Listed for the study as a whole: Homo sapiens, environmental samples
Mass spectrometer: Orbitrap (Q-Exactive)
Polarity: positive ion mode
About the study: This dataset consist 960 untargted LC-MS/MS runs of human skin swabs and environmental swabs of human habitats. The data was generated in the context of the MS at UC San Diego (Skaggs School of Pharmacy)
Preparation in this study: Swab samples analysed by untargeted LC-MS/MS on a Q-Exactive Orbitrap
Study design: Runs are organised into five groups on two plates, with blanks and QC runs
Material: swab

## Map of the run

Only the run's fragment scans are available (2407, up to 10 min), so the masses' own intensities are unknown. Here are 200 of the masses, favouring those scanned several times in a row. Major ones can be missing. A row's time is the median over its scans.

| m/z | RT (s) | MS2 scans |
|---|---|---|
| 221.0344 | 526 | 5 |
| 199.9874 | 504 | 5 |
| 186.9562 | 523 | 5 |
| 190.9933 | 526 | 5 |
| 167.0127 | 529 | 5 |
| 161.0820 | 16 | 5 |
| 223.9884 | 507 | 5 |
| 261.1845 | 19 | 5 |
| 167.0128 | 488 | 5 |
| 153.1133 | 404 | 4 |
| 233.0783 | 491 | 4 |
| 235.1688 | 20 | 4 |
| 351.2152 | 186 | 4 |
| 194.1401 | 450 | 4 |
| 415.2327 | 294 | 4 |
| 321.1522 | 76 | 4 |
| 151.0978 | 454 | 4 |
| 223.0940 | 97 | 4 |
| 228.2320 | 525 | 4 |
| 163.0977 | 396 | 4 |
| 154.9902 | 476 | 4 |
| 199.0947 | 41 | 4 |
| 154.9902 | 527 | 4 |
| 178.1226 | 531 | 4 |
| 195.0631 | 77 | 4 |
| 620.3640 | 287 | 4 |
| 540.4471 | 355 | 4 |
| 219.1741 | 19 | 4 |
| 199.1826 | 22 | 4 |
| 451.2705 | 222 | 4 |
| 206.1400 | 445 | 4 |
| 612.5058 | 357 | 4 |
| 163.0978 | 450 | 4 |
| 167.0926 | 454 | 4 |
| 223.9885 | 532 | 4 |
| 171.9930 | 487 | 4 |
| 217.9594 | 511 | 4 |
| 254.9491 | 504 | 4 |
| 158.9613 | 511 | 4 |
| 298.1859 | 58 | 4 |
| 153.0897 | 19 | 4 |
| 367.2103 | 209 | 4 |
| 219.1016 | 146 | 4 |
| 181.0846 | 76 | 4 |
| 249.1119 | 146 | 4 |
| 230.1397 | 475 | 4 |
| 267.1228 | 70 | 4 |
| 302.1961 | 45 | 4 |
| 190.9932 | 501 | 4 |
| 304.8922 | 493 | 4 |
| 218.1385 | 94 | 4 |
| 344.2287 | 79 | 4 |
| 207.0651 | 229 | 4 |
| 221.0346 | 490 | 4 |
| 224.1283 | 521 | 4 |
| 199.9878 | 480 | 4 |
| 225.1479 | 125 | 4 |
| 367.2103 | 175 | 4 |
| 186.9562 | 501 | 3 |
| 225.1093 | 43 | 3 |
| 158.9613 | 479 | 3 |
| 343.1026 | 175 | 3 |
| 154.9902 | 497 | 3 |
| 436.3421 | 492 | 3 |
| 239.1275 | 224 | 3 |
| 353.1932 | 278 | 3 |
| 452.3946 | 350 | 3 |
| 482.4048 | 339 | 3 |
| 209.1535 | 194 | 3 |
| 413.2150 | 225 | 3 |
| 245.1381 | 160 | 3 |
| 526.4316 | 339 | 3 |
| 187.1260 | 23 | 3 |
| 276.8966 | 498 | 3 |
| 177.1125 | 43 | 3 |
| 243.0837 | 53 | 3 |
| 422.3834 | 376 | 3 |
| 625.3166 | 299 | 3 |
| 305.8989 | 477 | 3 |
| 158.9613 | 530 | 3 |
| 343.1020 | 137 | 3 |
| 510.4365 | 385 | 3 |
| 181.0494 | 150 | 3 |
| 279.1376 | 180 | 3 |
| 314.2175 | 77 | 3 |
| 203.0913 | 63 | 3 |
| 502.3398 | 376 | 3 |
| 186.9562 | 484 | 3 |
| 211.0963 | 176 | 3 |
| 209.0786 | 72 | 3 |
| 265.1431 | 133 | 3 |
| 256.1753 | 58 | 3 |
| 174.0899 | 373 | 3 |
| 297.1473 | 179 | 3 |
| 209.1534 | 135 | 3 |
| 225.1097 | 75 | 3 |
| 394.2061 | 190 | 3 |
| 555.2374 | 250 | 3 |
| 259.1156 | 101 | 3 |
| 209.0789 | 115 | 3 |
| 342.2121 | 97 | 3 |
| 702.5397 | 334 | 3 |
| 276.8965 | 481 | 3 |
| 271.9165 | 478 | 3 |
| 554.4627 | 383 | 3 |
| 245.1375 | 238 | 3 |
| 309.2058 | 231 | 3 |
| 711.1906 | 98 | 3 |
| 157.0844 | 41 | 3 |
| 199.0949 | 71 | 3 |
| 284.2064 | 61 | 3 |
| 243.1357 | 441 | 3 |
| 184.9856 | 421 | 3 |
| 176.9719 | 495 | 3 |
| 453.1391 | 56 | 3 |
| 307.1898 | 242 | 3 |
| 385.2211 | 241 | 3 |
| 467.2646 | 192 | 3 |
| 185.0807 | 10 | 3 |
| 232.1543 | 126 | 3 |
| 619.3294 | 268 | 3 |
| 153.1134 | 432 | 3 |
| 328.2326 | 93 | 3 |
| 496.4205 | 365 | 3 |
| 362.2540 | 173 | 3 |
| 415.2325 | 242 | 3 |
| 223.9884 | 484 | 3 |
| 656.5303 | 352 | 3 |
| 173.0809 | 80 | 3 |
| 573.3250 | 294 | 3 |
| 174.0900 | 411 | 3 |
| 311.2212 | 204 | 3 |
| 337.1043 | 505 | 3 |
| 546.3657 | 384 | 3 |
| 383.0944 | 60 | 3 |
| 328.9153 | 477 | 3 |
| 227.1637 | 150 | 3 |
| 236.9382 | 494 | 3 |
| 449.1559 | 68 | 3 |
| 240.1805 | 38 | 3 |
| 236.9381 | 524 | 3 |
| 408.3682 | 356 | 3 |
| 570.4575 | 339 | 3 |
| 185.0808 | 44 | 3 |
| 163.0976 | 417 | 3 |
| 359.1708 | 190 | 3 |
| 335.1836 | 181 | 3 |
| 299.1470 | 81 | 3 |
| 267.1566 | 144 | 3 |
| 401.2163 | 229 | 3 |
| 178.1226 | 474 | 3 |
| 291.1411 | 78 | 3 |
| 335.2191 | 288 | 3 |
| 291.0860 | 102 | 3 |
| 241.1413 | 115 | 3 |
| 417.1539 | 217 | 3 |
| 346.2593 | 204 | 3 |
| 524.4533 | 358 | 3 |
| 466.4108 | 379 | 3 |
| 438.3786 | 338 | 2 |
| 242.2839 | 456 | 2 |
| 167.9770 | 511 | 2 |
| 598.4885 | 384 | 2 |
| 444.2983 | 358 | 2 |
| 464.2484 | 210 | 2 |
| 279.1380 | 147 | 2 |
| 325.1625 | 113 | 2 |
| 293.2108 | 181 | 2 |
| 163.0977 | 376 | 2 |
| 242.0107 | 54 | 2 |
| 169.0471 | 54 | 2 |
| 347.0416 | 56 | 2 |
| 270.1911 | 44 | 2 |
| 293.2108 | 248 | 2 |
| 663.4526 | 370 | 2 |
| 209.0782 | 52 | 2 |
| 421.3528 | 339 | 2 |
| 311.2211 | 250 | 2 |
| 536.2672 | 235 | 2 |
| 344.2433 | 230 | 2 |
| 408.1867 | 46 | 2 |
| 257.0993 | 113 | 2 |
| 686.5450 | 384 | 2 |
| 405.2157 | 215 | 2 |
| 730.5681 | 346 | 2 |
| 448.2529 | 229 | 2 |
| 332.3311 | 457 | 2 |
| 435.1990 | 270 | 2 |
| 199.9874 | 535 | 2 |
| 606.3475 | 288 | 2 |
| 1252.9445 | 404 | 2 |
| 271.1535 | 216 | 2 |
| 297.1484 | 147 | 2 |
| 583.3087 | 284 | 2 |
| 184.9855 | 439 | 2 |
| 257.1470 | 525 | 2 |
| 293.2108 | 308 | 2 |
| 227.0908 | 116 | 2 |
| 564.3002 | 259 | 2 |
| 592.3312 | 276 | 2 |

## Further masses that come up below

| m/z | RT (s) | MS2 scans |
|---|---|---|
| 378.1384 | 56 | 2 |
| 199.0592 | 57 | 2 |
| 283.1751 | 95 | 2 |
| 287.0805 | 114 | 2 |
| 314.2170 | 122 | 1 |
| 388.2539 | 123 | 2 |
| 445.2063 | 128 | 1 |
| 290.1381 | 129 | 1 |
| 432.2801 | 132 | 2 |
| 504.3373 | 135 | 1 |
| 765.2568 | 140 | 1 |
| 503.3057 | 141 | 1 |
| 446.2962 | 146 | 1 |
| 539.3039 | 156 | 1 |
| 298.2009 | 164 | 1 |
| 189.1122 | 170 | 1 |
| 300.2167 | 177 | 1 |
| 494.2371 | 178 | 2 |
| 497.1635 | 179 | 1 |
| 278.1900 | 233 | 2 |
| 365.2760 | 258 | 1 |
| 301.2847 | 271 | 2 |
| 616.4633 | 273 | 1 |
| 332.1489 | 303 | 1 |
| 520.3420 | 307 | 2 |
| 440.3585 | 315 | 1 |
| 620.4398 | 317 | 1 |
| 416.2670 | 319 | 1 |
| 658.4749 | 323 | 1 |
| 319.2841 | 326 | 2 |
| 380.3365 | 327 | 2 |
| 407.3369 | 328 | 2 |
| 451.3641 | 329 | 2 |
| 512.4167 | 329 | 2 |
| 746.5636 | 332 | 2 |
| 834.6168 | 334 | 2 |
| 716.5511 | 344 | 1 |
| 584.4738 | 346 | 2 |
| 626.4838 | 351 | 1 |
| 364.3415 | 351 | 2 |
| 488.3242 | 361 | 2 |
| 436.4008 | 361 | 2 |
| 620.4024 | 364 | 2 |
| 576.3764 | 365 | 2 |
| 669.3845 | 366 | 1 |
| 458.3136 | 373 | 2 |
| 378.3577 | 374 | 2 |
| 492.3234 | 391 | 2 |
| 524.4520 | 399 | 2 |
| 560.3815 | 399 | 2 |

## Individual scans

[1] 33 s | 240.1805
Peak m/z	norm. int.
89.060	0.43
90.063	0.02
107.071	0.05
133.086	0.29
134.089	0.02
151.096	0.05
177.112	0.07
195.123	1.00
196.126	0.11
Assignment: Likely 3,6,9,12-Tetraoxatetradecan-1-ol, CCOCCOCCOCCOCCO (C10H22O5, [M+NH4]+).
Annotated peaks: 195.123 C8H19O5+; 177.112 C8H17O4+; 151.096 C6H15O4+ (*OCCOCCOCCO); 107.071 C4H11O3+ (*OCCOCCO); 89.060 C4H9O2+
Structure candidates for C10H22O5 [M+NH4]+, most likely first: 0.73 3,6,9,12-Tetraoxatetradecan-1-ol, CCOCCOCCOCCOCCO; 0.27 not listed

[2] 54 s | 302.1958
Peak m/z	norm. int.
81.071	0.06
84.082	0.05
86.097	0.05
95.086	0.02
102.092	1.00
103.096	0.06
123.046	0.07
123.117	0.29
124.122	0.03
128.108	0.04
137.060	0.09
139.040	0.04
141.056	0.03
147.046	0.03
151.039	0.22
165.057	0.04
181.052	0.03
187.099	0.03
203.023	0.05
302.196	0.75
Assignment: Likely CC1(C)CC(OC(=O)CCC(=O)O)CC(C)(C)N1CCO (C15H27NO5, [M+H]+).
Annotated peaks: 302.196 precursor; 151.039 C8H7O3+; 137.060 C8H9O2+; 123.117 C9H15+; 102.092 C5H12NO+; 86.097 C5H12N+
Structure candidates for C15H27NO5 [M+H]+, most likely first: 0.71 CC1(C)CC(OC(=O)CCC(=O)O)CC(C)(C)N1CCO; 0.29 not listed

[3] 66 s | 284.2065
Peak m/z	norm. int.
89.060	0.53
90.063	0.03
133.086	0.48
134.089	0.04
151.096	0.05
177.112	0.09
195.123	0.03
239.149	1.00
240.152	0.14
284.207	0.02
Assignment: [M+NH4]+ of C12H26O6; best candidate, uncertain: 3,6,9,12,15-Pentaoxaheptadecan-1-ol, CCOCCOCCOCCOCCOCCO.
Annotated peaks: 284.207 precursor; 239.149 C10H23O6+; 151.096 C6H15O4+; 133.086 C6H13O3+; 89.060 C4H9O2+
Structure candidates for C12H26O6 [M+NH4]+, most likely first: 0.55 3,6,9,12,15-Pentaoxaheptadecan-1-ol, CCOCCOCCOCCOCCOCCO; 0.45 not listed

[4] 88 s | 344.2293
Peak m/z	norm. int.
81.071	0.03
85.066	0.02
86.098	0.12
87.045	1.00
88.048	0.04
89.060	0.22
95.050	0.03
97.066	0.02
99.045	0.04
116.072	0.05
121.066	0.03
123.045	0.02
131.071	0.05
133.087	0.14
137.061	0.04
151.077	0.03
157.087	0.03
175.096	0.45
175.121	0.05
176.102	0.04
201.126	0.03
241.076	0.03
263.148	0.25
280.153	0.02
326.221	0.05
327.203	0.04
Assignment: Likely heptaethylene glycol, OCCOCCOCCOCCOCCOCCOCCO (C14H30O8, [M+NH4]+).
Annotated peaks: 327.203 C14H31O8+; 263.148 C12H23O6+; 175.096 C8H15O4+; 89.060 C4H9O2+ (*CCOCCO); 87.045 C4H7O2+
Structure candidates for C14H30O8 [M+NH4]+, most likely first: 0.83 heptaethylene glycol, OCCOCCOCCOCCOCCOCCOCCO; 0.17 not listed

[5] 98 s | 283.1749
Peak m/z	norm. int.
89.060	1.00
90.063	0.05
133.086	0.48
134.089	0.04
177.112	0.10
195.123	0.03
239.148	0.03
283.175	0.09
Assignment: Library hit: Hexaethylene glycol; C12H26O7; [M+H]+; OCCOCCOCCOCCOCCOCCO. Regioisomers cannot be ruled out by MS2.
Annotated peaks: 283.175 precursor; 239.148 C10H23O6+; 195.123 C8H19O5+ (*OCCOCCOCCOCCO); 177.112 C8H17O4+ (*CCOCCOCCOCCO); 133.086 C6H13O3+ (*CCOCCOCCO); 89.060 C4H9O2+ (*CCOCCO)

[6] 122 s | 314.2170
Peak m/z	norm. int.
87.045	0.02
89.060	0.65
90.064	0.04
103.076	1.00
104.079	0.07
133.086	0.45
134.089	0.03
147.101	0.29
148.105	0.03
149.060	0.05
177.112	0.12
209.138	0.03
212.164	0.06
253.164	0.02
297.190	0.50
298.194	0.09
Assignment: Likely hexaethylene glycol monomethyl ether, COCCOCCOCCOCCOCCOCCO (C13H28O7, [M+NH4]+).
Annotated peaks: 297.190 C13H29O7+; 212.164 C12H22NO2+; 149.060 C9H9O2+; 147.101 C7H15O3+ (*CCOCCOCCOC); 133.086 C6H13O3+; 103.076 C5H11O2+ (*CCOCCOC); 89.060 C4H9O2+
Structure candidates for C13H28O7 [M+NH4]+, most likely first: 0.79 hexaethylene glycol monomethyl ether, COCCOCCOCCOCCOCCOCCO; 0.21 not listed

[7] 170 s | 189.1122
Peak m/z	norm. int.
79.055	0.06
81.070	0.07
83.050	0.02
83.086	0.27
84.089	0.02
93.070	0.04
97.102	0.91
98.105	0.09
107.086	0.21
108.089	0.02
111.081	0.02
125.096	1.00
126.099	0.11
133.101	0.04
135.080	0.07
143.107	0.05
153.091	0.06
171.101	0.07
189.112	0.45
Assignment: Putatively Azelaic acid (C9H16O4, [M+H]+): O=C(O)CCCCCCCC(=O)O No standard was run, so an isomer is possible.
Annotated peaks: 189.112 precursor; 171.101 C9H15O3+; 153.091 C9H13O2+; 143.107 C8H15O2+; 135.080 C9H11O+; 111.081 C7H11O+; 107.086 C8H11+; 97.102 C7H13+; 93.070 C7H9+; 83.086 C6H11+; 83.050 C5H7O+; 81.070 C6H9+; 79.055 C6H7+

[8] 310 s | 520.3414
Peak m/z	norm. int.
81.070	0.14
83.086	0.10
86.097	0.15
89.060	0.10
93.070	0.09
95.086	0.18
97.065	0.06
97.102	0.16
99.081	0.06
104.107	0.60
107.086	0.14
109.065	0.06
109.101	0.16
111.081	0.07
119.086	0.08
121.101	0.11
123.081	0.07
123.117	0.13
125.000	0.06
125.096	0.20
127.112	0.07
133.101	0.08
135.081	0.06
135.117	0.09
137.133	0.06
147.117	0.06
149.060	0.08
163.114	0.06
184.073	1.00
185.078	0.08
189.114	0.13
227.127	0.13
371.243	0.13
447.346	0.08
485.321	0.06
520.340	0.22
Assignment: LPC 18:2, C26H50NO7P, [M+H]+; lysophosphatidylcholine by its class-specific fragments.
Annotated peaks: 520.340 precursor; 227.127 C12H19O4+; 189.114 C12H15NO+•; 184.073 C5H15NO4P+; 149.060 C9H9O2+; 147.117 C11H15+; 137.133 C10H17+; 135.117 C10H15+; 135.081 C9H11O+; 133.101 C10H13+; 127.112 C8H15O+; 125.000 C2H6O4P+; 123.117 C9H15+; 121.101 C9H13+; 119.086 C9H11+; 111.081 C7H11O+; 109.101 C8H13+; 109.065 C7H9O+; 107.086 C8H11+; 104.107 C5H14NO+; 99.081 C6H11O+; 97.102 C7H13+; 97.065 C6H9O+; 95.086 C7H11+; 93.070 C7H9+; 86.097 C5H12N+; 83.086 C6H11+; 81.070 C6H9+

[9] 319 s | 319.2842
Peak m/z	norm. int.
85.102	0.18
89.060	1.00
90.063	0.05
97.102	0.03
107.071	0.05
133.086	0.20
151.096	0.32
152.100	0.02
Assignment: C18H38O4, [M+H]+: Triethylene Glycol Monododecyl Ether or an isomer (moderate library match). CCCCCCCCCCCCOCCOCCOCCO Chain, branch and double-bond positions are not determined.
Annotated peaks: 151.096 C6H15O4+; 107.071 C4H11O3+; 97.102 C7H13+; 85.102 C6H13+

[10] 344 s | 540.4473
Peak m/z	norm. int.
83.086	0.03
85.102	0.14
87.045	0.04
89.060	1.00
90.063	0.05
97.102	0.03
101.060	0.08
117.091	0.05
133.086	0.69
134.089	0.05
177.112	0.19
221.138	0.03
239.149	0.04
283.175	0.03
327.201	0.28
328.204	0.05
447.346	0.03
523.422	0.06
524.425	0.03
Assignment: [M+NH4]+ of C28H58O8; a weak lead is CCCCCCCCCCCCCCOCCOCCOCCOCCOCCOCCOCCO or something close to it.
Annotated peaks: 523.422 C28H59O8+; 327.201 C14H31O8+; 117.091 C6H13O2+; 101.060 C5H9O2+; 85.102 C6H13+

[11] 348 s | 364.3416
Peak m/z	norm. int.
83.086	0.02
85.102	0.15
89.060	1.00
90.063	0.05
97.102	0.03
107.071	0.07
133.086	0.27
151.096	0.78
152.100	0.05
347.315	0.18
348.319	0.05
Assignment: [M+NH4]+ of C20H42O4; a weak lead is 2-[2-(2-tetradecoxyethoxy)ethoxy]ethanol, CCCCCCCCCCCCCCOCCOCCOCCO or something close to it.
Annotated peaks: 347.315 C20H43O4+; 151.096 C6H15O4+; 107.071 C4H11O3+; 85.102 C6H13+

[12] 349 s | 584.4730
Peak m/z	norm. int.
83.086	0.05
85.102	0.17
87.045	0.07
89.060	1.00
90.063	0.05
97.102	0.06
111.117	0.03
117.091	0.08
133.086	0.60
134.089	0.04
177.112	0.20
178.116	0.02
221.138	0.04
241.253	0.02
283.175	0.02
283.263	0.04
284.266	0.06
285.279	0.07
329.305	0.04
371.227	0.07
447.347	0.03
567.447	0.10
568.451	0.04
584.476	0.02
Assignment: [M+NH4]+ of C30H62O9; a weak lead is CCCCCCCCCCCCCCOCCOCCOCCOCCOCCOCCOCCOCCO or something close to it.
Annotated peaks: 584.476 precursor; 567.447 C30H63O9+; 371.227 C16H35O9+; 285.279 C18H37O2+; 177.112 C8H17O4+; 133.086 C6H13O3+; 117.091 C6H13O2+; 97.102 C7H13+; 89.060 C4H9O2+; 87.045 C4H7O2+; 85.102 C6H13+; 83.086 C6H11+

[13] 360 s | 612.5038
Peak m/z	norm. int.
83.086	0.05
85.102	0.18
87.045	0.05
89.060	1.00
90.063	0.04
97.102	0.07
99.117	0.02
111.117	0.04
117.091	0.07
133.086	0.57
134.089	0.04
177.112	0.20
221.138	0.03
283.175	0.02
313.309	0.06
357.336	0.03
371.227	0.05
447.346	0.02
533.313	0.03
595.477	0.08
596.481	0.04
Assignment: [M+NH4]+ of C32H66O9; a weak lead is CCCCCCCCCCCCCCCCOCCOCCOCCOCCOCCOCCOCCOCCO or something close to it.
Annotated peaks: 595.477 C32H67O9+; 371.227 C16H35O9+; 313.309 C20H41O2+; 117.091 C6H13O2+; 111.117 C8H15+; 97.102 C7H13+; 87.045 C4H7O2+; 85.102 C6H13+; 83.086 C6H11+

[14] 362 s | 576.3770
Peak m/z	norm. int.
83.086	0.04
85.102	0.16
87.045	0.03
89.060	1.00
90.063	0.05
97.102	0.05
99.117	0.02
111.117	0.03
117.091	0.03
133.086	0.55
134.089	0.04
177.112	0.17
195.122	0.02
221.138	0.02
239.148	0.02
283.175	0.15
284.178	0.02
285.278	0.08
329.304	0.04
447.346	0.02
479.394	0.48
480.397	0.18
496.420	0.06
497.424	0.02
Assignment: [M+NH4]+ of C26H54O10S; a weak lead is CCCCCCCCCCCCCCOCCOCCOCCOCCOCCOCCOS(=O)(=O)O or something close to it. Likely class: Organic sulfuric acids and derivatives.
Annotated peaks: 479.394 C26H55O7+; 285.278 C18H37O2+; 283.175 C12H27O7+; 177.112 C8H17O4+; 133.086 C6H13O3+; 97.102 C7H13+; 89.060 C4H9O2+; 85.102 C6H13+

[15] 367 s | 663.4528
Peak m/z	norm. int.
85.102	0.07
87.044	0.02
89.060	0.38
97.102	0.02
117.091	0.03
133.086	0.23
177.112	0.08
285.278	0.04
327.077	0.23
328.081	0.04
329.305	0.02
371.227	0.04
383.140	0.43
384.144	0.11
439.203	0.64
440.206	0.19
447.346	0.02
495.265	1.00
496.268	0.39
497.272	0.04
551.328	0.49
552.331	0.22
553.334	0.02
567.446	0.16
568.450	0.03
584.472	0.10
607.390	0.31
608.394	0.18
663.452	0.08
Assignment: Tentative: Tris(2,4-di-tert-butylphenyl)phosphate (C42H63O4P, [M+H]+), CC(C)(C)c1ccc(OP(=O)(Oc2ccc(C(C)(C)C)cc2C(C)(C)C)Oc2ccc(C(C)(C)C)cc2C(C)(C)C)c(C(C)(C)C)c1, or a close isomer.
Annotated peaks: 663.452 precursor; 607.390 C38H56O4P+; 551.328 C34H48O4P+; 495.265 C30H40O4P+; 439.203 C26H32O4P+; 383.140 C22H24O4P+; 327.077 C18H16O4P+

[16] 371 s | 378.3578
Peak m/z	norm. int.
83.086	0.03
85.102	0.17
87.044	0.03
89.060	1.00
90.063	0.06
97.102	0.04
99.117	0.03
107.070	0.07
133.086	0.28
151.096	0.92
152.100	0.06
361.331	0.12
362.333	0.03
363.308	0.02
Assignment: [M+NH4]+ of C21H44O4; a weak lead is 2-[2-(2-pentadecoxyethoxy)ethoxy]ethanol, CCCCCCCCCCCCCCCOCCOCCOCCO or something close to it.
Annotated peaks: 361.331 C21H45O4+; 151.096 C6H15O4+; 107.070 C4H11O3+; 85.102 C6H13+

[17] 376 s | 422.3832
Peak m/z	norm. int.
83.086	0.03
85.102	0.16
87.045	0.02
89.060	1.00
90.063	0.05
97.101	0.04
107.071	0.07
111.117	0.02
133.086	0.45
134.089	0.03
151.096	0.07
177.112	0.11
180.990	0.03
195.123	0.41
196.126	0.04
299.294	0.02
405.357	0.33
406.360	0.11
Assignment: [M+NH4]+ of C23H48O5; a weak lead is 2-[2-[2-(2-pentadecoxyethoxy)ethoxy]ethoxy]ethanol, CCCCCCCCCCCCCCCOCCOCCOCCOCCO or something close to it.
Annotated peaks: 405.357 C23H49O5+; 195.123 C8H19O5+; 151.096 C6H15O4+; 107.071 C4H11O3+; 85.102 C6H13+

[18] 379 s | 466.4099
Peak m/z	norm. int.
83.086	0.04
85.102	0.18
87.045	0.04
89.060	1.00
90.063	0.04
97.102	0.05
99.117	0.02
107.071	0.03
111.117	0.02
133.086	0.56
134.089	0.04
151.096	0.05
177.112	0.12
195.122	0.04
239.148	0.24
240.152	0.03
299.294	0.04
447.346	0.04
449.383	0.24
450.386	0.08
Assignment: [M+NH4]+ of C25H52O6; a weak lead is CCCCCCCCCCCCCCCOCCOCCOCCOCCOCCO or something close to it. Likely class: Organooxygen compounds.
Annotated peaks: 449.383 C25H53O6+; 239.148 C10H23O6+; 151.096 C6H15O4+; 97.102 C7H13+; 87.045 C4H7O2+; 85.102 C6H13+

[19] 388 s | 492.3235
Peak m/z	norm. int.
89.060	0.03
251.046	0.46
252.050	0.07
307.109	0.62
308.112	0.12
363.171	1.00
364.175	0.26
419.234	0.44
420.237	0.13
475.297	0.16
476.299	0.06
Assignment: [M+NH4]+ of C28H43O4P; best candidate, uncertain: bis(2,4-ditert-butylphenyl) hydrogen phosphate, CC(C)(C)c1ccc(OP(=O)(O)Oc2ccc(C(C)(C)C)cc2C(C)(C)C)c(C(C)(C)C)c1.
Annotated peaks: 475.297 C28H44O4P+; 419.234 C24H36O4P+; 363.171 C20H28O4P+; 307.109 C16H20O4P+; 251.046 C12H12O4P+
Structure candidates for C28H43O4P [M+NH4]+, most likely first: 0.64 bis(2,4-ditert-butylphenyl) hydrogen phosphate, CC(C)(C)c1ccc(OP(=O)(O)Oc2ccc(C(C)(C)C)cc2C(C)(C)C)c(C(C)(C)C)c1; 0.04 bis(2,6-ditert-butylphenyl) hydrogen phosphate, CC(C)(C)c1cccc(C(C)(C)C)c1OP(=O)(O)Oc1c(C(C)(C)C)cccc1C(C)(C)C; 0.03 bis(3,5-ditert-butylphenyl) hydrogen phosphate, CC(C)(C)c1cc(OP(=O)(O)Oc2cc(C(C)(C)C)cc(C(C)(C)C)c2)cc(C(C)(C)C)c1; 0.29 not listed

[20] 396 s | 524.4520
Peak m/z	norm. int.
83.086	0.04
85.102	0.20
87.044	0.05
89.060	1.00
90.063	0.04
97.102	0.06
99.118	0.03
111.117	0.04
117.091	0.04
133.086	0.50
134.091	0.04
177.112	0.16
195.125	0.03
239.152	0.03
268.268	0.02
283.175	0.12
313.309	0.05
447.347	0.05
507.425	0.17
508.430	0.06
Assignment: [M+NH4]+ of C28H58O7; a weak lead is CCCCCCCCCCCCCCCCOCCOCCOCCOCCOCCOCCO or something close to it.
Annotated peaks: 507.425 C28H59O7+; 283.175 C12H27O7+; 111.117 C8H15+; 97.102 C7H13+; 87.044 C4H7O2+; 85.102 C6H13+; 83.086 C6H11+

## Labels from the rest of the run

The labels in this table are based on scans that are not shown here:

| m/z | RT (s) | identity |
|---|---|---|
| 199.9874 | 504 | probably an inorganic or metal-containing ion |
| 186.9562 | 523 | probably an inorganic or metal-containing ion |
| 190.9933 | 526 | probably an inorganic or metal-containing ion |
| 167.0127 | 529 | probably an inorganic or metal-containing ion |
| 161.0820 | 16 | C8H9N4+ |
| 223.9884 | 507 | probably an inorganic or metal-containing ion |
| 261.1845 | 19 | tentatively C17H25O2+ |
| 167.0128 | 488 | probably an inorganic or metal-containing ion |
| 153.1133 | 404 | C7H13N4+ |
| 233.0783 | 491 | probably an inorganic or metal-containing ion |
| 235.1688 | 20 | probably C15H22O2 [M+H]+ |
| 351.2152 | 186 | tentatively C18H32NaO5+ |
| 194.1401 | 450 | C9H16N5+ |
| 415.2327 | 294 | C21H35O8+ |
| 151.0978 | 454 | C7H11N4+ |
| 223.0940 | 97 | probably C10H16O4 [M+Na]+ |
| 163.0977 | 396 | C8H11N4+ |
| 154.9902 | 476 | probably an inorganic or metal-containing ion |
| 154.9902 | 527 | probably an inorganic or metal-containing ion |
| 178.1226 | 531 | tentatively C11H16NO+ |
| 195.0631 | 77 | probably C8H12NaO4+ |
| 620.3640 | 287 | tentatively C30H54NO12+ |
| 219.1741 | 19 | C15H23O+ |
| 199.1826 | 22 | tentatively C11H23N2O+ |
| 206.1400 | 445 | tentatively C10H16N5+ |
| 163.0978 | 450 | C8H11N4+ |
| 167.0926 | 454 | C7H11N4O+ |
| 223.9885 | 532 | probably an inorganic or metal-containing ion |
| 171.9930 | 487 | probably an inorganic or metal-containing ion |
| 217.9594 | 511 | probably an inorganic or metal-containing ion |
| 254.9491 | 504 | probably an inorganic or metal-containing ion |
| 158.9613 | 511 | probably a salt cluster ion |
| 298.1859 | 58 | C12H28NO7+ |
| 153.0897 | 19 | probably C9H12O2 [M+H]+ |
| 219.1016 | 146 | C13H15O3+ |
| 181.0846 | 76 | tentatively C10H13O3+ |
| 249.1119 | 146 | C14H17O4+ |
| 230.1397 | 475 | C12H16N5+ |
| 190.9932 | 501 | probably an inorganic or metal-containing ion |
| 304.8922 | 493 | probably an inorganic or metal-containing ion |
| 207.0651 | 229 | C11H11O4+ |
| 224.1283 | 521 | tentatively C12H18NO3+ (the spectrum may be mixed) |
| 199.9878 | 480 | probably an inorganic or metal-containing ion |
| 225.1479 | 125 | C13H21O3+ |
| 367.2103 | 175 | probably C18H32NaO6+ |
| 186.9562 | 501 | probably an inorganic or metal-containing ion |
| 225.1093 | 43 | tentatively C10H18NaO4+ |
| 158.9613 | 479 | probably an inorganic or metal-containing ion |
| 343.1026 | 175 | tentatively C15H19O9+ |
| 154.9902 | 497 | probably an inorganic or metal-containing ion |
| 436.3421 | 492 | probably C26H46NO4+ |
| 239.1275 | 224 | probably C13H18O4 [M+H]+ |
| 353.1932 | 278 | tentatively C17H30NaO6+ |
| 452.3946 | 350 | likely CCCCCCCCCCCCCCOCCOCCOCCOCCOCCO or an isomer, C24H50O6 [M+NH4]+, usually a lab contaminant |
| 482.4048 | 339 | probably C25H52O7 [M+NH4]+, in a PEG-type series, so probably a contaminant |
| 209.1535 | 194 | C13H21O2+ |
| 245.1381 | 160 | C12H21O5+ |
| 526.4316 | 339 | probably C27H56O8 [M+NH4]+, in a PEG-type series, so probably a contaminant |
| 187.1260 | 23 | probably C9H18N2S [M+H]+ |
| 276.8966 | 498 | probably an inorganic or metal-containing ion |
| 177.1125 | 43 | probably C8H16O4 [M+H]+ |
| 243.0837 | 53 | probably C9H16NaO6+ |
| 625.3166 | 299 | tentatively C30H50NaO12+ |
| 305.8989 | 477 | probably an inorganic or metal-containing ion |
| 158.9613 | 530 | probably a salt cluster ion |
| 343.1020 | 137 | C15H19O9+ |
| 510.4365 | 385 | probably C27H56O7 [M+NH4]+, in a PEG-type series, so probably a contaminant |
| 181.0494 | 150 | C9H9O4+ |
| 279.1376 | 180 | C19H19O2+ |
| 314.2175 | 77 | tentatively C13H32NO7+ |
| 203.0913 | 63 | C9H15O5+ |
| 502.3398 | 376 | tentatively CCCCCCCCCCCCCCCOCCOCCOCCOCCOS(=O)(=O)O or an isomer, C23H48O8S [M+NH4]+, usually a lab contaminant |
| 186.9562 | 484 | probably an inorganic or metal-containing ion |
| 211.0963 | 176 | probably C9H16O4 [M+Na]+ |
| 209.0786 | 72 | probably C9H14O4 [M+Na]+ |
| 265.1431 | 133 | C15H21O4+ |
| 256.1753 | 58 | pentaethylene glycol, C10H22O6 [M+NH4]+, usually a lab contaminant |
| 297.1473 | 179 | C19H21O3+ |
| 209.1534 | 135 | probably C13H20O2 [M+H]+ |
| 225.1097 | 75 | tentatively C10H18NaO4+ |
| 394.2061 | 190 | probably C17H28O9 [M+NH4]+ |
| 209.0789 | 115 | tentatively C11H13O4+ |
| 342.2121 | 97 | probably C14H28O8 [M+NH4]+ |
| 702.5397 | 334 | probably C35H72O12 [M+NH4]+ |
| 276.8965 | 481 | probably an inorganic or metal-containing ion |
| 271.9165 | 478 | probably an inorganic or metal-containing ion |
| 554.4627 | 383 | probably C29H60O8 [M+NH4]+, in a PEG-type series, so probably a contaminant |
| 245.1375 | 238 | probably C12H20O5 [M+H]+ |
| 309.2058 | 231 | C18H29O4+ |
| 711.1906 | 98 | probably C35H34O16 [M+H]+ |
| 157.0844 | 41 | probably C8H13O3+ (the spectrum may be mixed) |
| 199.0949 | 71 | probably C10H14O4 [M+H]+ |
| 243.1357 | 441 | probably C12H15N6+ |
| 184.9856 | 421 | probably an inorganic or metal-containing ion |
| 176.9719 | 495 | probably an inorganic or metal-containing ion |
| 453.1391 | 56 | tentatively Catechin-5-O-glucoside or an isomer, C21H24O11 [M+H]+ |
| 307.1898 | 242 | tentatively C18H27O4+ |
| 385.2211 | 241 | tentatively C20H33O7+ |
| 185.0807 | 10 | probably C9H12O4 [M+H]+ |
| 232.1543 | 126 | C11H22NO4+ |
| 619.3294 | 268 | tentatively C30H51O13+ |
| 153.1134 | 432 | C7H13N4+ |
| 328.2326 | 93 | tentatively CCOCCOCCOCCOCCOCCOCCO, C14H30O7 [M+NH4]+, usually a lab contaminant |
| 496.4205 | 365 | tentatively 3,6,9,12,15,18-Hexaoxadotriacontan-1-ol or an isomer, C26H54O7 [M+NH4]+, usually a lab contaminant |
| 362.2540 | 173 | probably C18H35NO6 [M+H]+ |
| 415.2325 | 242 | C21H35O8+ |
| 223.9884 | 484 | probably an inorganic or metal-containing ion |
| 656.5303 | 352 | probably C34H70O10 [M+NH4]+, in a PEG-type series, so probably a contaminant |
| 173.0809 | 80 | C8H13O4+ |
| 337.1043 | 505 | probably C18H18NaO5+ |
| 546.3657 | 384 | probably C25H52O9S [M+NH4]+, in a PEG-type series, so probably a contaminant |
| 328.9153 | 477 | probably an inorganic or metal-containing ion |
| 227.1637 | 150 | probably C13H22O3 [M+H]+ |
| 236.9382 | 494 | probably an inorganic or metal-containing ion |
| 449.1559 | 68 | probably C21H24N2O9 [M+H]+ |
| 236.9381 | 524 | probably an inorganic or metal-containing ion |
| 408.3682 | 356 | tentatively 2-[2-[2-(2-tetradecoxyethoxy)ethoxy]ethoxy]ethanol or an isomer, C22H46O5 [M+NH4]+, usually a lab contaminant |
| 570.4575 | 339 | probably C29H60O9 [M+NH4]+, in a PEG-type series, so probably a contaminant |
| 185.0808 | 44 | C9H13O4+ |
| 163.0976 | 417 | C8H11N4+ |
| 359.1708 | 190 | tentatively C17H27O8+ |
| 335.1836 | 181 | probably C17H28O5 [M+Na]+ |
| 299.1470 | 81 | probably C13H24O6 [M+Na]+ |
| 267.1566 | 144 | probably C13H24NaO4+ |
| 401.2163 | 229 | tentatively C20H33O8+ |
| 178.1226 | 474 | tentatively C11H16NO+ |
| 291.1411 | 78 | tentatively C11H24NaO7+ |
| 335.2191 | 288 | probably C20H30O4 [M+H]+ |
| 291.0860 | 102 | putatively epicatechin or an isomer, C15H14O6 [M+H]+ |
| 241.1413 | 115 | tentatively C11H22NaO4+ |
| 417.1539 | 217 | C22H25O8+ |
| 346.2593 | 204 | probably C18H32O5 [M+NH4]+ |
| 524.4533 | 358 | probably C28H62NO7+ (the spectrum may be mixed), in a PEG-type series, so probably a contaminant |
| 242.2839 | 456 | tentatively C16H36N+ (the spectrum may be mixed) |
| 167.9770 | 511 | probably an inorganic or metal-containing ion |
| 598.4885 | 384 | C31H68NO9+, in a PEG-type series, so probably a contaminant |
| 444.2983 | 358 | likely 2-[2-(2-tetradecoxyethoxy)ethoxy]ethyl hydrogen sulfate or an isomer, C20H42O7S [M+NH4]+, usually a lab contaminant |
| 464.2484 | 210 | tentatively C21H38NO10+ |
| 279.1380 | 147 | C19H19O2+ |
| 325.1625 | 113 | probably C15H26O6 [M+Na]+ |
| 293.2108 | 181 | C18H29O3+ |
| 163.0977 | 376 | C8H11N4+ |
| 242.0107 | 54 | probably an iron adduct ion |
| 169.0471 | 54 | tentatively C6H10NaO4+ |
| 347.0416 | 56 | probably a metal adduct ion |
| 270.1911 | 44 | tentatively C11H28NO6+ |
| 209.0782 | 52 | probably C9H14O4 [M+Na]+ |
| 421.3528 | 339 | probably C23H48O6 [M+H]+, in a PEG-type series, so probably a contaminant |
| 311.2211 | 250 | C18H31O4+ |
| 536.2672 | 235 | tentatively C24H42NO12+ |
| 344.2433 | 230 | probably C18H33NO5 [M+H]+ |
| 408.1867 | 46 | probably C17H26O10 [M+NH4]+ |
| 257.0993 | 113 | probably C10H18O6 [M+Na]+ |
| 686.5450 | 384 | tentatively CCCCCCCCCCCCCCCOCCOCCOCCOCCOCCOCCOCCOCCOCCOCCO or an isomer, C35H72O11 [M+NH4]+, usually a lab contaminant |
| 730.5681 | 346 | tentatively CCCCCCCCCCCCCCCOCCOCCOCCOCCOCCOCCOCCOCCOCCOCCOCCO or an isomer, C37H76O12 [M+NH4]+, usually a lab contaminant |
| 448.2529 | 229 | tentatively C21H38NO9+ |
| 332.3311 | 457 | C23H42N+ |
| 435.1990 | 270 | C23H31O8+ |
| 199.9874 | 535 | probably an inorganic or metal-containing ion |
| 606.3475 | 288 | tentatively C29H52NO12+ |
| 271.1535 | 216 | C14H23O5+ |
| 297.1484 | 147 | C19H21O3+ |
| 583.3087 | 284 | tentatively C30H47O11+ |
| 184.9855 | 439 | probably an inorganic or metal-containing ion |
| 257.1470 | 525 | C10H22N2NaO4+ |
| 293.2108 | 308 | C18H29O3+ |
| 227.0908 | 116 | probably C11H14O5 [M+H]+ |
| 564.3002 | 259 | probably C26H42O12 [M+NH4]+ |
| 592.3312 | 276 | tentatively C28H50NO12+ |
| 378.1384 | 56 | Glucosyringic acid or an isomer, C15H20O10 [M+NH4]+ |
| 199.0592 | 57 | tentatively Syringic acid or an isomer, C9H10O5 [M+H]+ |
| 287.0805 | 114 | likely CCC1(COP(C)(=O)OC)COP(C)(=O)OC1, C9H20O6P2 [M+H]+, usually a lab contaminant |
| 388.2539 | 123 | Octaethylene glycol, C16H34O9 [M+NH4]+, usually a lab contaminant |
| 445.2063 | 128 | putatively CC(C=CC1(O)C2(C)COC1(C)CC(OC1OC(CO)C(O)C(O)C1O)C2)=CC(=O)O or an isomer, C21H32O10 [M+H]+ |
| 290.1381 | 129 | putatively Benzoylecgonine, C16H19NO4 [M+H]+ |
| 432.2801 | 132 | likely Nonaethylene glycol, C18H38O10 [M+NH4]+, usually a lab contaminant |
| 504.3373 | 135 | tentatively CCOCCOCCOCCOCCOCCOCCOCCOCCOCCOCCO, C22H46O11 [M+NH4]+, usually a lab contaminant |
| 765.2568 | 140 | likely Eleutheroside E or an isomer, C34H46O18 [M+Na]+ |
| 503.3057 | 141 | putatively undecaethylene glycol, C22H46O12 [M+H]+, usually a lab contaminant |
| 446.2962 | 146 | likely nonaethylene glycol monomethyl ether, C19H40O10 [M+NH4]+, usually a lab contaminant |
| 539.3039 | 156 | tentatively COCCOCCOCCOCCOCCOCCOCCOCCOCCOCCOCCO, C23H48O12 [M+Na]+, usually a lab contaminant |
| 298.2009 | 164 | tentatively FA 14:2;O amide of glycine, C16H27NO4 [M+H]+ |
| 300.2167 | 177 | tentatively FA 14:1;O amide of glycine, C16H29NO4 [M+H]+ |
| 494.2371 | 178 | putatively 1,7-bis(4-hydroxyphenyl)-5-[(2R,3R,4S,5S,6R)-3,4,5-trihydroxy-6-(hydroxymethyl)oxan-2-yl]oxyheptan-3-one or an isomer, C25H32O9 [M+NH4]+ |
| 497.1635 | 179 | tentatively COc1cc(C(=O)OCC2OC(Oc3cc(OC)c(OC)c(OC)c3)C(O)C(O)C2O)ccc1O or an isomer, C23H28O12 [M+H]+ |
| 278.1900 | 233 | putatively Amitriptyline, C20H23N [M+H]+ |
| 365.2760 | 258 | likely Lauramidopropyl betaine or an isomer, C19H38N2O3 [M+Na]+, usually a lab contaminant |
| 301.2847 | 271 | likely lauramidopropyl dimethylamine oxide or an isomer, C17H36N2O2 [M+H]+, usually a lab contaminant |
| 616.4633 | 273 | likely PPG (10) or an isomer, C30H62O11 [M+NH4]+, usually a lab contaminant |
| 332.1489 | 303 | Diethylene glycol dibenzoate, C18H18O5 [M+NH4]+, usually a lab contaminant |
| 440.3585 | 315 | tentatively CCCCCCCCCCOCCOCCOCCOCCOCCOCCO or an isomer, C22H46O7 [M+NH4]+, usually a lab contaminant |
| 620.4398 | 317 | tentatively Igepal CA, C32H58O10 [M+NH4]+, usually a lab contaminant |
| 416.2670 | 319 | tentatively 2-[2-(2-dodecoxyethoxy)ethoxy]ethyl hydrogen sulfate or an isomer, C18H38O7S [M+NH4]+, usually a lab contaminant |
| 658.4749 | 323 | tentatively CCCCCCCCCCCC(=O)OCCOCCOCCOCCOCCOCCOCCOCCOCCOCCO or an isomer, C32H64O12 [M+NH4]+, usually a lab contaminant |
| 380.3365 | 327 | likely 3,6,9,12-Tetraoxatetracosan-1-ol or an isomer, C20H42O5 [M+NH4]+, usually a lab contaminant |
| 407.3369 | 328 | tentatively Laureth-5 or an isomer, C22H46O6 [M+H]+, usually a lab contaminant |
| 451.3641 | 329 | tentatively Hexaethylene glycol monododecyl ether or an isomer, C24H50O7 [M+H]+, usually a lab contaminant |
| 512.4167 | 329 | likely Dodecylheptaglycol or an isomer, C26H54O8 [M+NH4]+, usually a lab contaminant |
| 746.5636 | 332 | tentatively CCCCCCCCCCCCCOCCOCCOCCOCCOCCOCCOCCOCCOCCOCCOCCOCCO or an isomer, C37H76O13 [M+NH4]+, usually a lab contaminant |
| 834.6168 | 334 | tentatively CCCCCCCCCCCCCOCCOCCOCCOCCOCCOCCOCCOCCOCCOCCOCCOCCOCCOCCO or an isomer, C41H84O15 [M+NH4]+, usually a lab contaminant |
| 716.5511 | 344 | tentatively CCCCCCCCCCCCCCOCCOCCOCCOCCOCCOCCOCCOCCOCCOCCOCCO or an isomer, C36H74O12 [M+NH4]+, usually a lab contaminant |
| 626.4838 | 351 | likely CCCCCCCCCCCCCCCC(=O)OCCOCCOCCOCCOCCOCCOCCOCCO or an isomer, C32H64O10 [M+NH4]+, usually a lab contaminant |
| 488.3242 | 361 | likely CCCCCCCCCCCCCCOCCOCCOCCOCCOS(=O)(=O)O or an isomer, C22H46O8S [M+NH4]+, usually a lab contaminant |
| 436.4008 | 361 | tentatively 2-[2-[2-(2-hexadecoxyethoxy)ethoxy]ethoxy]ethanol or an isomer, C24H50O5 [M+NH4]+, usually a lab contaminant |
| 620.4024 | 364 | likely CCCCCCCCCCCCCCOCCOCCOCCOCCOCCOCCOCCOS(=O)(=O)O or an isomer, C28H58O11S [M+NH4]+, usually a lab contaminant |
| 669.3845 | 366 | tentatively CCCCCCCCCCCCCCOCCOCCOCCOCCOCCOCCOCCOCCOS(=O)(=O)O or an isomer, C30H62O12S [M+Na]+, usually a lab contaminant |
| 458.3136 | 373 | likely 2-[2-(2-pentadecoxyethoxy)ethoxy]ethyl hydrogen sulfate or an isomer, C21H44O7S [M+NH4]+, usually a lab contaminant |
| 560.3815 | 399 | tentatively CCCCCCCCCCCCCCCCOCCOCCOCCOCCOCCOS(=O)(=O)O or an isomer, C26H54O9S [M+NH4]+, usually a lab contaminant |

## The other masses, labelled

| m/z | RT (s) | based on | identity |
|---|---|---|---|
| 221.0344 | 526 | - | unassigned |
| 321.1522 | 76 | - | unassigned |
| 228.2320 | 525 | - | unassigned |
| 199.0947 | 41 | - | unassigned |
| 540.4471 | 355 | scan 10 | tentatively CCCCCCCCCCCCCCOCCOCCOCCOCCOCCOCCOCCO or an isomer, C28H58O8 [M+NH4]+, usually a lab contaminant |
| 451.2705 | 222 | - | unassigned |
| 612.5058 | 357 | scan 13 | tentatively CCCCCCCCCCCCCCCCOCCOCCOCCOCCOCCOCCOCCOCCO or an isomer, C32H66O9 [M+NH4]+, usually a lab contaminant |
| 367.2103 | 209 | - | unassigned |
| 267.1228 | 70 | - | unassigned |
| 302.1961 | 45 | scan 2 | likely CC1(C)CC(OC(=O)CCC(=O)O)CC(C)(C)N1CCO, C15H27NO5 [M+H]+, usually a lab contaminant |
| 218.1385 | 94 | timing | probably [M+NH4]+ of the molecule that gives 223.0940 (C10H16O4) |
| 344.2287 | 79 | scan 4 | likely heptaethylene glycol, C14H30O8 [M+NH4]+, usually a lab contaminant |
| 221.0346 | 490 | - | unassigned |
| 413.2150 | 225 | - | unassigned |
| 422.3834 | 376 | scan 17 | tentatively 2-[2-[2-(2-pentadecoxyethoxy)ethoxy]ethoxy]ethanol or an isomer, C23H48O5 [M+NH4]+, usually a lab contaminant |
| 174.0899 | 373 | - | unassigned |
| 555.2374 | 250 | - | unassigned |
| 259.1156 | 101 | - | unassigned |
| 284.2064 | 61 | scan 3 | tentatively 3,6,9,12,15-Pentaoxaheptadecan-1-ol, C12H26O6 [M+NH4]+, usually a lab contaminant |
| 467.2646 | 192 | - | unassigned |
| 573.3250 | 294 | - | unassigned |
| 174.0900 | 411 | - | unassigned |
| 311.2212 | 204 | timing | probably [M+H-H2O]+ of the molecule that gives 346.2593 (C18H32O5) |
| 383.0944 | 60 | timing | probably [M+Na]+ of the molecule that gives 378.1384 (Glucosyringic acid or an isomer) |
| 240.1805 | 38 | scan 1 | likely 3,6,9,12-Tetraoxatetradecan-1-ol, C10H22O5 [M+NH4]+, usually a lab contaminant |
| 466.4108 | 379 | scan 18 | tentatively CCCCCCCCCCCCCCCOCCOCCOCCOCCOCCO or an isomer, C25H52O6 [M+NH4]+, usually a lab contaminant |
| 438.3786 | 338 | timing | probably [M+NH4]+ of the molecule that gives 421.3528 (C23H48O6), in a PEG-type series, so probably a contaminant |
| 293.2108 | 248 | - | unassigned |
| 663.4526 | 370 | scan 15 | tentatively Tris(2,4-di-tert-butylphenyl)phosphate or an isomer, C42H63O4P [M+H]+, usually a lab contaminant |
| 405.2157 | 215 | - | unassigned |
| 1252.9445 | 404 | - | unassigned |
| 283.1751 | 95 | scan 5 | putatively Hexaethylene glycol, C12H26O7 [M+H]+, usually a lab contaminant |
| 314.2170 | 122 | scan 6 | likely hexaethylene glycol monomethyl ether, C13H28O7 [M+NH4]+, usually a lab contaminant |
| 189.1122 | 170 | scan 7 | putatively Azelaic acid, C9H16O4 [M+H]+ |
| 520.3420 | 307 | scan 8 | LPC 18:2, C26H50NO7P [M+H]+ |
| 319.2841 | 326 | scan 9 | tentatively Triethylene Glycol Monododecyl Ether or an isomer, C18H38O4 [M+H]+, usually a lab contaminant |
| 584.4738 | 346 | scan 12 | tentatively CCCCCCCCCCCCCCOCCOCCOCCOCCOCCOCCOCCOCCO or an isomer, C30H62O9 [M+NH4]+, usually a lab contaminant |
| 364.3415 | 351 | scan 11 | tentatively 2-[2-(2-tetradecoxyethoxy)ethoxy]ethanol or an isomer, C20H42O4 [M+NH4]+, usually a lab contaminant |
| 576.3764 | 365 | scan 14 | tentatively CCCCCCCCCCCCCCOCCOCCOCCOCCOCCOCCOS(=O)(=O)O or an isomer, C26H54O10S [M+NH4]+, usually a lab contaminant |
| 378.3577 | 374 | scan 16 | tentatively 2-[2-(2-pentadecoxyethoxy)ethoxy]ethanol or an isomer, C21H44O4 [M+NH4]+, usually a lab contaminant |
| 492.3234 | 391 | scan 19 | tentatively bis(2,4-ditert-butylphenyl) hydrogen phosphate, C28H43O4P [M+NH4]+, usually a lab contaminant |
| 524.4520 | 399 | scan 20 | tentatively CCCCCCCCCCCCCCCCOCCOCCOCCOCCOCCOCCO or an isomer, C28H58O7 [M+NH4]+, usually a lab contaminant |

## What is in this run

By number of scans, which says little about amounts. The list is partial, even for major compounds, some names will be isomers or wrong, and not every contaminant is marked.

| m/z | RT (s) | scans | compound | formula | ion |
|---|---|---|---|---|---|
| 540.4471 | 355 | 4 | tentatively CCCCCCCCCCCCCCOCCOCCOCCOCCOCCOCCOCCO or an isomer, usually a lab contaminant | C28H58O8 | [M+NH4]+ |
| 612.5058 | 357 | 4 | tentatively CCCCCCCCCCCCCCCCOCCOCCOCCOCCOCCOCCOCCOCCO or an isomer, usually a lab contaminant | C32H66O9 | [M+NH4]+ |
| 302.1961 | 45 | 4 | likely CC1(C)CC(OC(=O)CCC(=O)O)CC(C)(C)N1CCO, usually a lab contaminant | C15H27NO5 | [M+H]+ |
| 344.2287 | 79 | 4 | likely heptaethylene glycol, usually a lab contaminant | C14H30O8 | [M+NH4]+ |
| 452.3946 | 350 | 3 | likely CCCCCCCCCCCCCCOCCOCCOCCOCCOCCO or an isomer, usually a lab contaminant | C24H50O6 | [M+NH4]+ |
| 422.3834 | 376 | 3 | tentatively 2-[2-[2-(2-pentadecoxyethoxy)ethoxy]ethoxy]ethanol or an isomer, usually a lab contaminant | C23H48O5 | [M+NH4]+ |
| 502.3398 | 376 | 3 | tentatively CCCCCCCCCCCCCCCOCCOCCOCCOCCOS(=O)(=O)O or an isomer, usually a lab contaminant | C23H48O8S | [M+NH4]+ |
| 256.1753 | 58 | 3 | pentaethylene glycol, usually a lab contaminant | C10H22O6 | [M+NH4]+ |
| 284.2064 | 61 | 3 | tentatively 3,6,9,12,15-Pentaoxaheptadecan-1-ol, usually a lab contaminant | C12H26O6 | [M+NH4]+ |
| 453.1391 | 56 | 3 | tentatively Catechin-5-O-glucoside or an isomer | C21H24O11 | [M+H]+ |
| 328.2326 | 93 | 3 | tentatively CCOCCOCCOCCOCCOCCOCCO, usually a lab contaminant | C14H30O7 | [M+NH4]+ |
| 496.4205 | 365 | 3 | tentatively 3,6,9,12,15,18-Hexaoxadotriacontan-1-ol or an isomer, usually a lab contaminant | C26H54O7 | [M+NH4]+ |
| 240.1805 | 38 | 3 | likely 3,6,9,12-Tetraoxatetradecan-1-ol, usually a lab contaminant | C10H22O5 | [M+NH4]+ |
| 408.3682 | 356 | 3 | tentatively 2-[2-[2-(2-tetradecoxyethoxy)ethoxy]ethoxy]ethanol or an isomer, usually a lab contaminant | C22H46O5 | [M+NH4]+ |
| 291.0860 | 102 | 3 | putatively epicatechin or an isomer | C15H14O6 | [M+H]+ |
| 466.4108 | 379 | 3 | tentatively CCCCCCCCCCCCCCCOCCOCCOCCOCCOCCO or an isomer, usually a lab contaminant | C25H52O6 | [M+NH4]+ |
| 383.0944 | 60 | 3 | Glucosyringic acid or an isomer | C15H20O10 | probably [M+Na]+ |
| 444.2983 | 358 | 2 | likely 2-[2-(2-tetradecoxyethoxy)ethoxy]ethyl hydrogen sulfate or an isomer, usually a lab contaminant | C20H42O7S | [M+NH4]+ |
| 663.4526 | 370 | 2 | tentatively Tris(2,4-di-tert-butylphenyl)phosphate or an isomer, usually a lab contaminant | C42H63O4P | [M+H]+ |
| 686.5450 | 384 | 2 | tentatively CCCCCCCCCCCCCCCOCCOCCOCCOCCOCCOCCOCCOCCOCCOCCO or an isomer, usually a lab contaminant | C35H72O11 | [M+NH4]+ |
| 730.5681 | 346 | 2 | tentatively CCCCCCCCCCCCCCCOCCOCCOCCOCCOCCOCCOCCOCCOCCOCCOCCO or an isomer, usually a lab contaminant | C37H76O12 | [M+NH4]+ |
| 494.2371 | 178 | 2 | putatively 1,7-bis(4-hydroxyphenyl)-5-[(2R,3R,4S,5S,6R)-3,4,5-trihydroxy-6-(hydroxymethyl)oxan-2-yl]oxyheptan-3-one or an isomer | C25H32O9 | [M+NH4]+ |
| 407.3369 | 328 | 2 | tentatively Laureth-5 or an isomer, usually a lab contaminant | C22H46O6 | [M+H]+ |
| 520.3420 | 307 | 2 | LPC 18:2 | C26H50NO7P | [M+H]+ |
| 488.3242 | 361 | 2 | likely CCCCCCCCCCCCCCOCCOCCOCCOCCOS(=O)(=O)O or an isomer, usually a lab contaminant | C22H46O8S | [M+NH4]+ |
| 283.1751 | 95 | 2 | putatively Hexaethylene glycol, usually a lab contaminant | C12H26O7 | [M+H]+ |
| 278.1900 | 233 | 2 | putatively Amitriptyline | C20H23N | [M+H]+ |
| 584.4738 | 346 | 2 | tentatively CCCCCCCCCCCCCCOCCOCCOCCOCCOCCOCCOCCOCCO or an isomer, usually a lab contaminant | C30H62O9 | [M+NH4]+ |
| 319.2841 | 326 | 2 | tentatively Triethylene Glycol Monododecyl Ether or an isomer, usually a lab contaminant | C18H38O4 | [M+H]+ |
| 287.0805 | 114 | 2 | likely CCC1(COP(C)(=O)OC)COP(C)(=O)OC1, usually a lab contaminant | C9H20O6P2 | [M+H]+ |
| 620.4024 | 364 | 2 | likely CCCCCCCCCCCCCCOCCOCCOCCOCCOCCOCCOCCOS(=O)(=O)O or an isomer, usually a lab contaminant | C28H58O11S | [M+NH4]+ |
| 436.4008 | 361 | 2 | tentatively 2-[2-[2-(2-hexadecoxyethoxy)ethoxy]ethoxy]ethanol or an isomer, usually a lab contaminant | C24H50O5 | [M+NH4]+ |
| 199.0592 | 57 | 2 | tentatively Syringic acid or an isomer | C9H10O5 | [M+H]+ |
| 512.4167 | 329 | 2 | likely Dodecylheptaglycol or an isomer, usually a lab contaminant | C26H54O8 | [M+NH4]+ |
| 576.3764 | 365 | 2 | tentatively CCCCCCCCCCCCCCOCCOCCOCCOCCOCCOCCOS(=O)(=O)O or an isomer, usually a lab contaminant | C26H54O10S | [M+NH4]+ |
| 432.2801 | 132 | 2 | likely Nonaethylene glycol, usually a lab contaminant | C18H38O10 | [M+NH4]+ |
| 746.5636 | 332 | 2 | tentatively CCCCCCCCCCCCCOCCOCCOCCOCCOCCOCCOCCOCCOCCOCCOCCOCCO or an isomer, usually a lab contaminant | C37H76O13 | [M+NH4]+ |
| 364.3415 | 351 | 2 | tentatively 2-[2-(2-tetradecoxyethoxy)ethoxy]ethanol or an isomer, usually a lab contaminant | C20H42O4 | [M+NH4]+ |
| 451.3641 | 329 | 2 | tentatively Hexaethylene glycol monododecyl ether or an isomer, usually a lab contaminant | C24H50O7 | [M+H]+ |
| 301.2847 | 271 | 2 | likely lauramidopropyl dimethylamine oxide or an isomer, usually a lab contaminant | C17H36N2O2 | [M+H]+ |
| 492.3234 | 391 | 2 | tentatively bis(2,4-ditert-butylphenyl) hydrogen phosphate, usually a lab contaminant | C28H43O4P | [M+NH4]+ |
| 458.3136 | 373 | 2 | likely 2-[2-(2-pentadecoxyethoxy)ethoxy]ethyl hydrogen sulfate or an isomer, usually a lab contaminant | C21H44O7S | [M+NH4]+ |
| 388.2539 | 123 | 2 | Octaethylene glycol, usually a lab contaminant | C16H34O9 | [M+NH4]+ |
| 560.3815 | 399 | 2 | tentatively CCCCCCCCCCCCCCCCOCCOCCOCCOCCOCCOS(=O)(=O)O or an isomer, usually a lab contaminant | C26H54O9S | [M+NH4]+ |
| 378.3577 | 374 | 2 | tentatively 2-[2-(2-pentadecoxyethoxy)ethoxy]ethanol or an isomer, usually a lab contaminant | C21H44O4 | [M+NH4]+ |
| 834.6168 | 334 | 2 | tentatively CCCCCCCCCCCCCOCCOCCOCCOCCOCCOCCOCCOCCOCCOCCOCCOCCOCCOCCO or an isomer, usually a lab contaminant | C41H84O15 | [M+NH4]+ |
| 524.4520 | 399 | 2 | tentatively CCCCCCCCCCCCCCCCOCCOCCOCCOCCOCCOCCO or an isomer, usually a lab contaminant | C28H58O7 | [M+NH4]+ |
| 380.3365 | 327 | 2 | likely 3,6,9,12-Tetraoxatetracosan-1-ol or an isomer, usually a lab contaminant | C20H42O5 | [M+NH4]+ |
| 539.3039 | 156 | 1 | tentatively COCCOCCOCCOCCOCCOCCOCCOCCOCCOCCOCCO, usually a lab contaminant | C23H48O12 | [M+Na]+ |
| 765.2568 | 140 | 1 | likely Eleutheroside E or an isomer | C34H46O18 | [M+Na]+ |
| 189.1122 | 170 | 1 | putatively Azelaic acid | C9H16O4 | [M+H]+ |
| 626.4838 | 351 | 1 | likely CCCCCCCCCCCCCCCC(=O)OCCOCCOCCOCCOCCOCCOCCOCCO or an isomer, usually a lab contaminant | C32H64O10 | [M+NH4]+ |
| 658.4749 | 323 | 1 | tentatively CCCCCCCCCCCC(=O)OCCOCCOCCOCCOCCOCCOCCOCCOCCOCCO or an isomer, usually a lab contaminant | C32H64O12 | [M+NH4]+ |
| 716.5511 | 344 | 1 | tentatively CCCCCCCCCCCCCCOCCOCCOCCOCCOCCOCCOCCOCCOCCOCCOCCO or an isomer, usually a lab contaminant | C36H74O12 | [M+NH4]+ |
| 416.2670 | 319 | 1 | tentatively 2-[2-(2-dodecoxyethoxy)ethoxy]ethyl hydrogen sulfate or an isomer, usually a lab contaminant | C18H38O7S | [M+NH4]+ |
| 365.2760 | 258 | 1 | likely Lauramidopropyl betaine or an isomer, usually a lab contaminant | C19H38N2O3 | [M+Na]+ |
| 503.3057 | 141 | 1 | putatively undecaethylene glycol, usually a lab contaminant | C22H46O12 | [M+H]+ |
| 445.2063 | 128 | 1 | putatively CC(C=CC1(O)C2(C)COC1(C)CC(OC1OC(CO)C(O)C(O)C1O)C2)=CC(=O)O or an isomer | C21H32O10 | [M+H]+ |
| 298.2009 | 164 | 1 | tentatively FA 14:2;O amide of glycine | C16H27NO4 | [M+H]+ |
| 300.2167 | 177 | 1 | tentatively FA 14:1;O amide of glycine | C16H29NO4 | [M+H]+ |
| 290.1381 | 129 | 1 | putatively Benzoylecgonine | C16H19NO4 | [M+H]+ |
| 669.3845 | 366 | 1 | tentatively CCCCCCCCCCCCCCOCCOCCOCCOCCOCCOCCOCCOCCOS(=O)(=O)O or an isomer, usually a lab contaminant | C30H62O12S | [M+Na]+ |
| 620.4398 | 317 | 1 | tentatively Igepal CA, usually a lab contaminant | C32H58O10 | [M+NH4]+ |
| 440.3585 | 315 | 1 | tentatively CCCCCCCCCCOCCOCCOCCOCCOCCOCCO or an isomer, usually a lab contaminant | C22H46O7 | [M+NH4]+ |
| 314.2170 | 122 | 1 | likely hexaethylene glycol monomethyl ether, usually a lab contaminant | C13H28O7 | [M+NH4]+ |
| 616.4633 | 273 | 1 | likely PPG (10) or an isomer, usually a lab contaminant | C30H62O11 | [M+NH4]+ |
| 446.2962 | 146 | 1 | likely nonaethylene glycol monomethyl ether, usually a lab contaminant | C19H40O10 | [M+NH4]+ |
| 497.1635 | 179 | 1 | tentatively COc1cc(C(=O)OCC2OC(Oc3cc(OC)c(OC)c(OC)c3)C(O)C(O)C2O)ccc1O or an isomer | C23H28O12 | [M+H]+ |
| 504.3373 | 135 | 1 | tentatively CCOCCOCCOCCOCCOCCOCCOCCOCCOCCOCCO, usually a lab contaminant | C22H46O11 | [M+NH4]+ |
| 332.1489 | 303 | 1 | Diethylene glycol dibenzoate, usually a lab contaminant | C18H18O5 | [M+NH4]+ |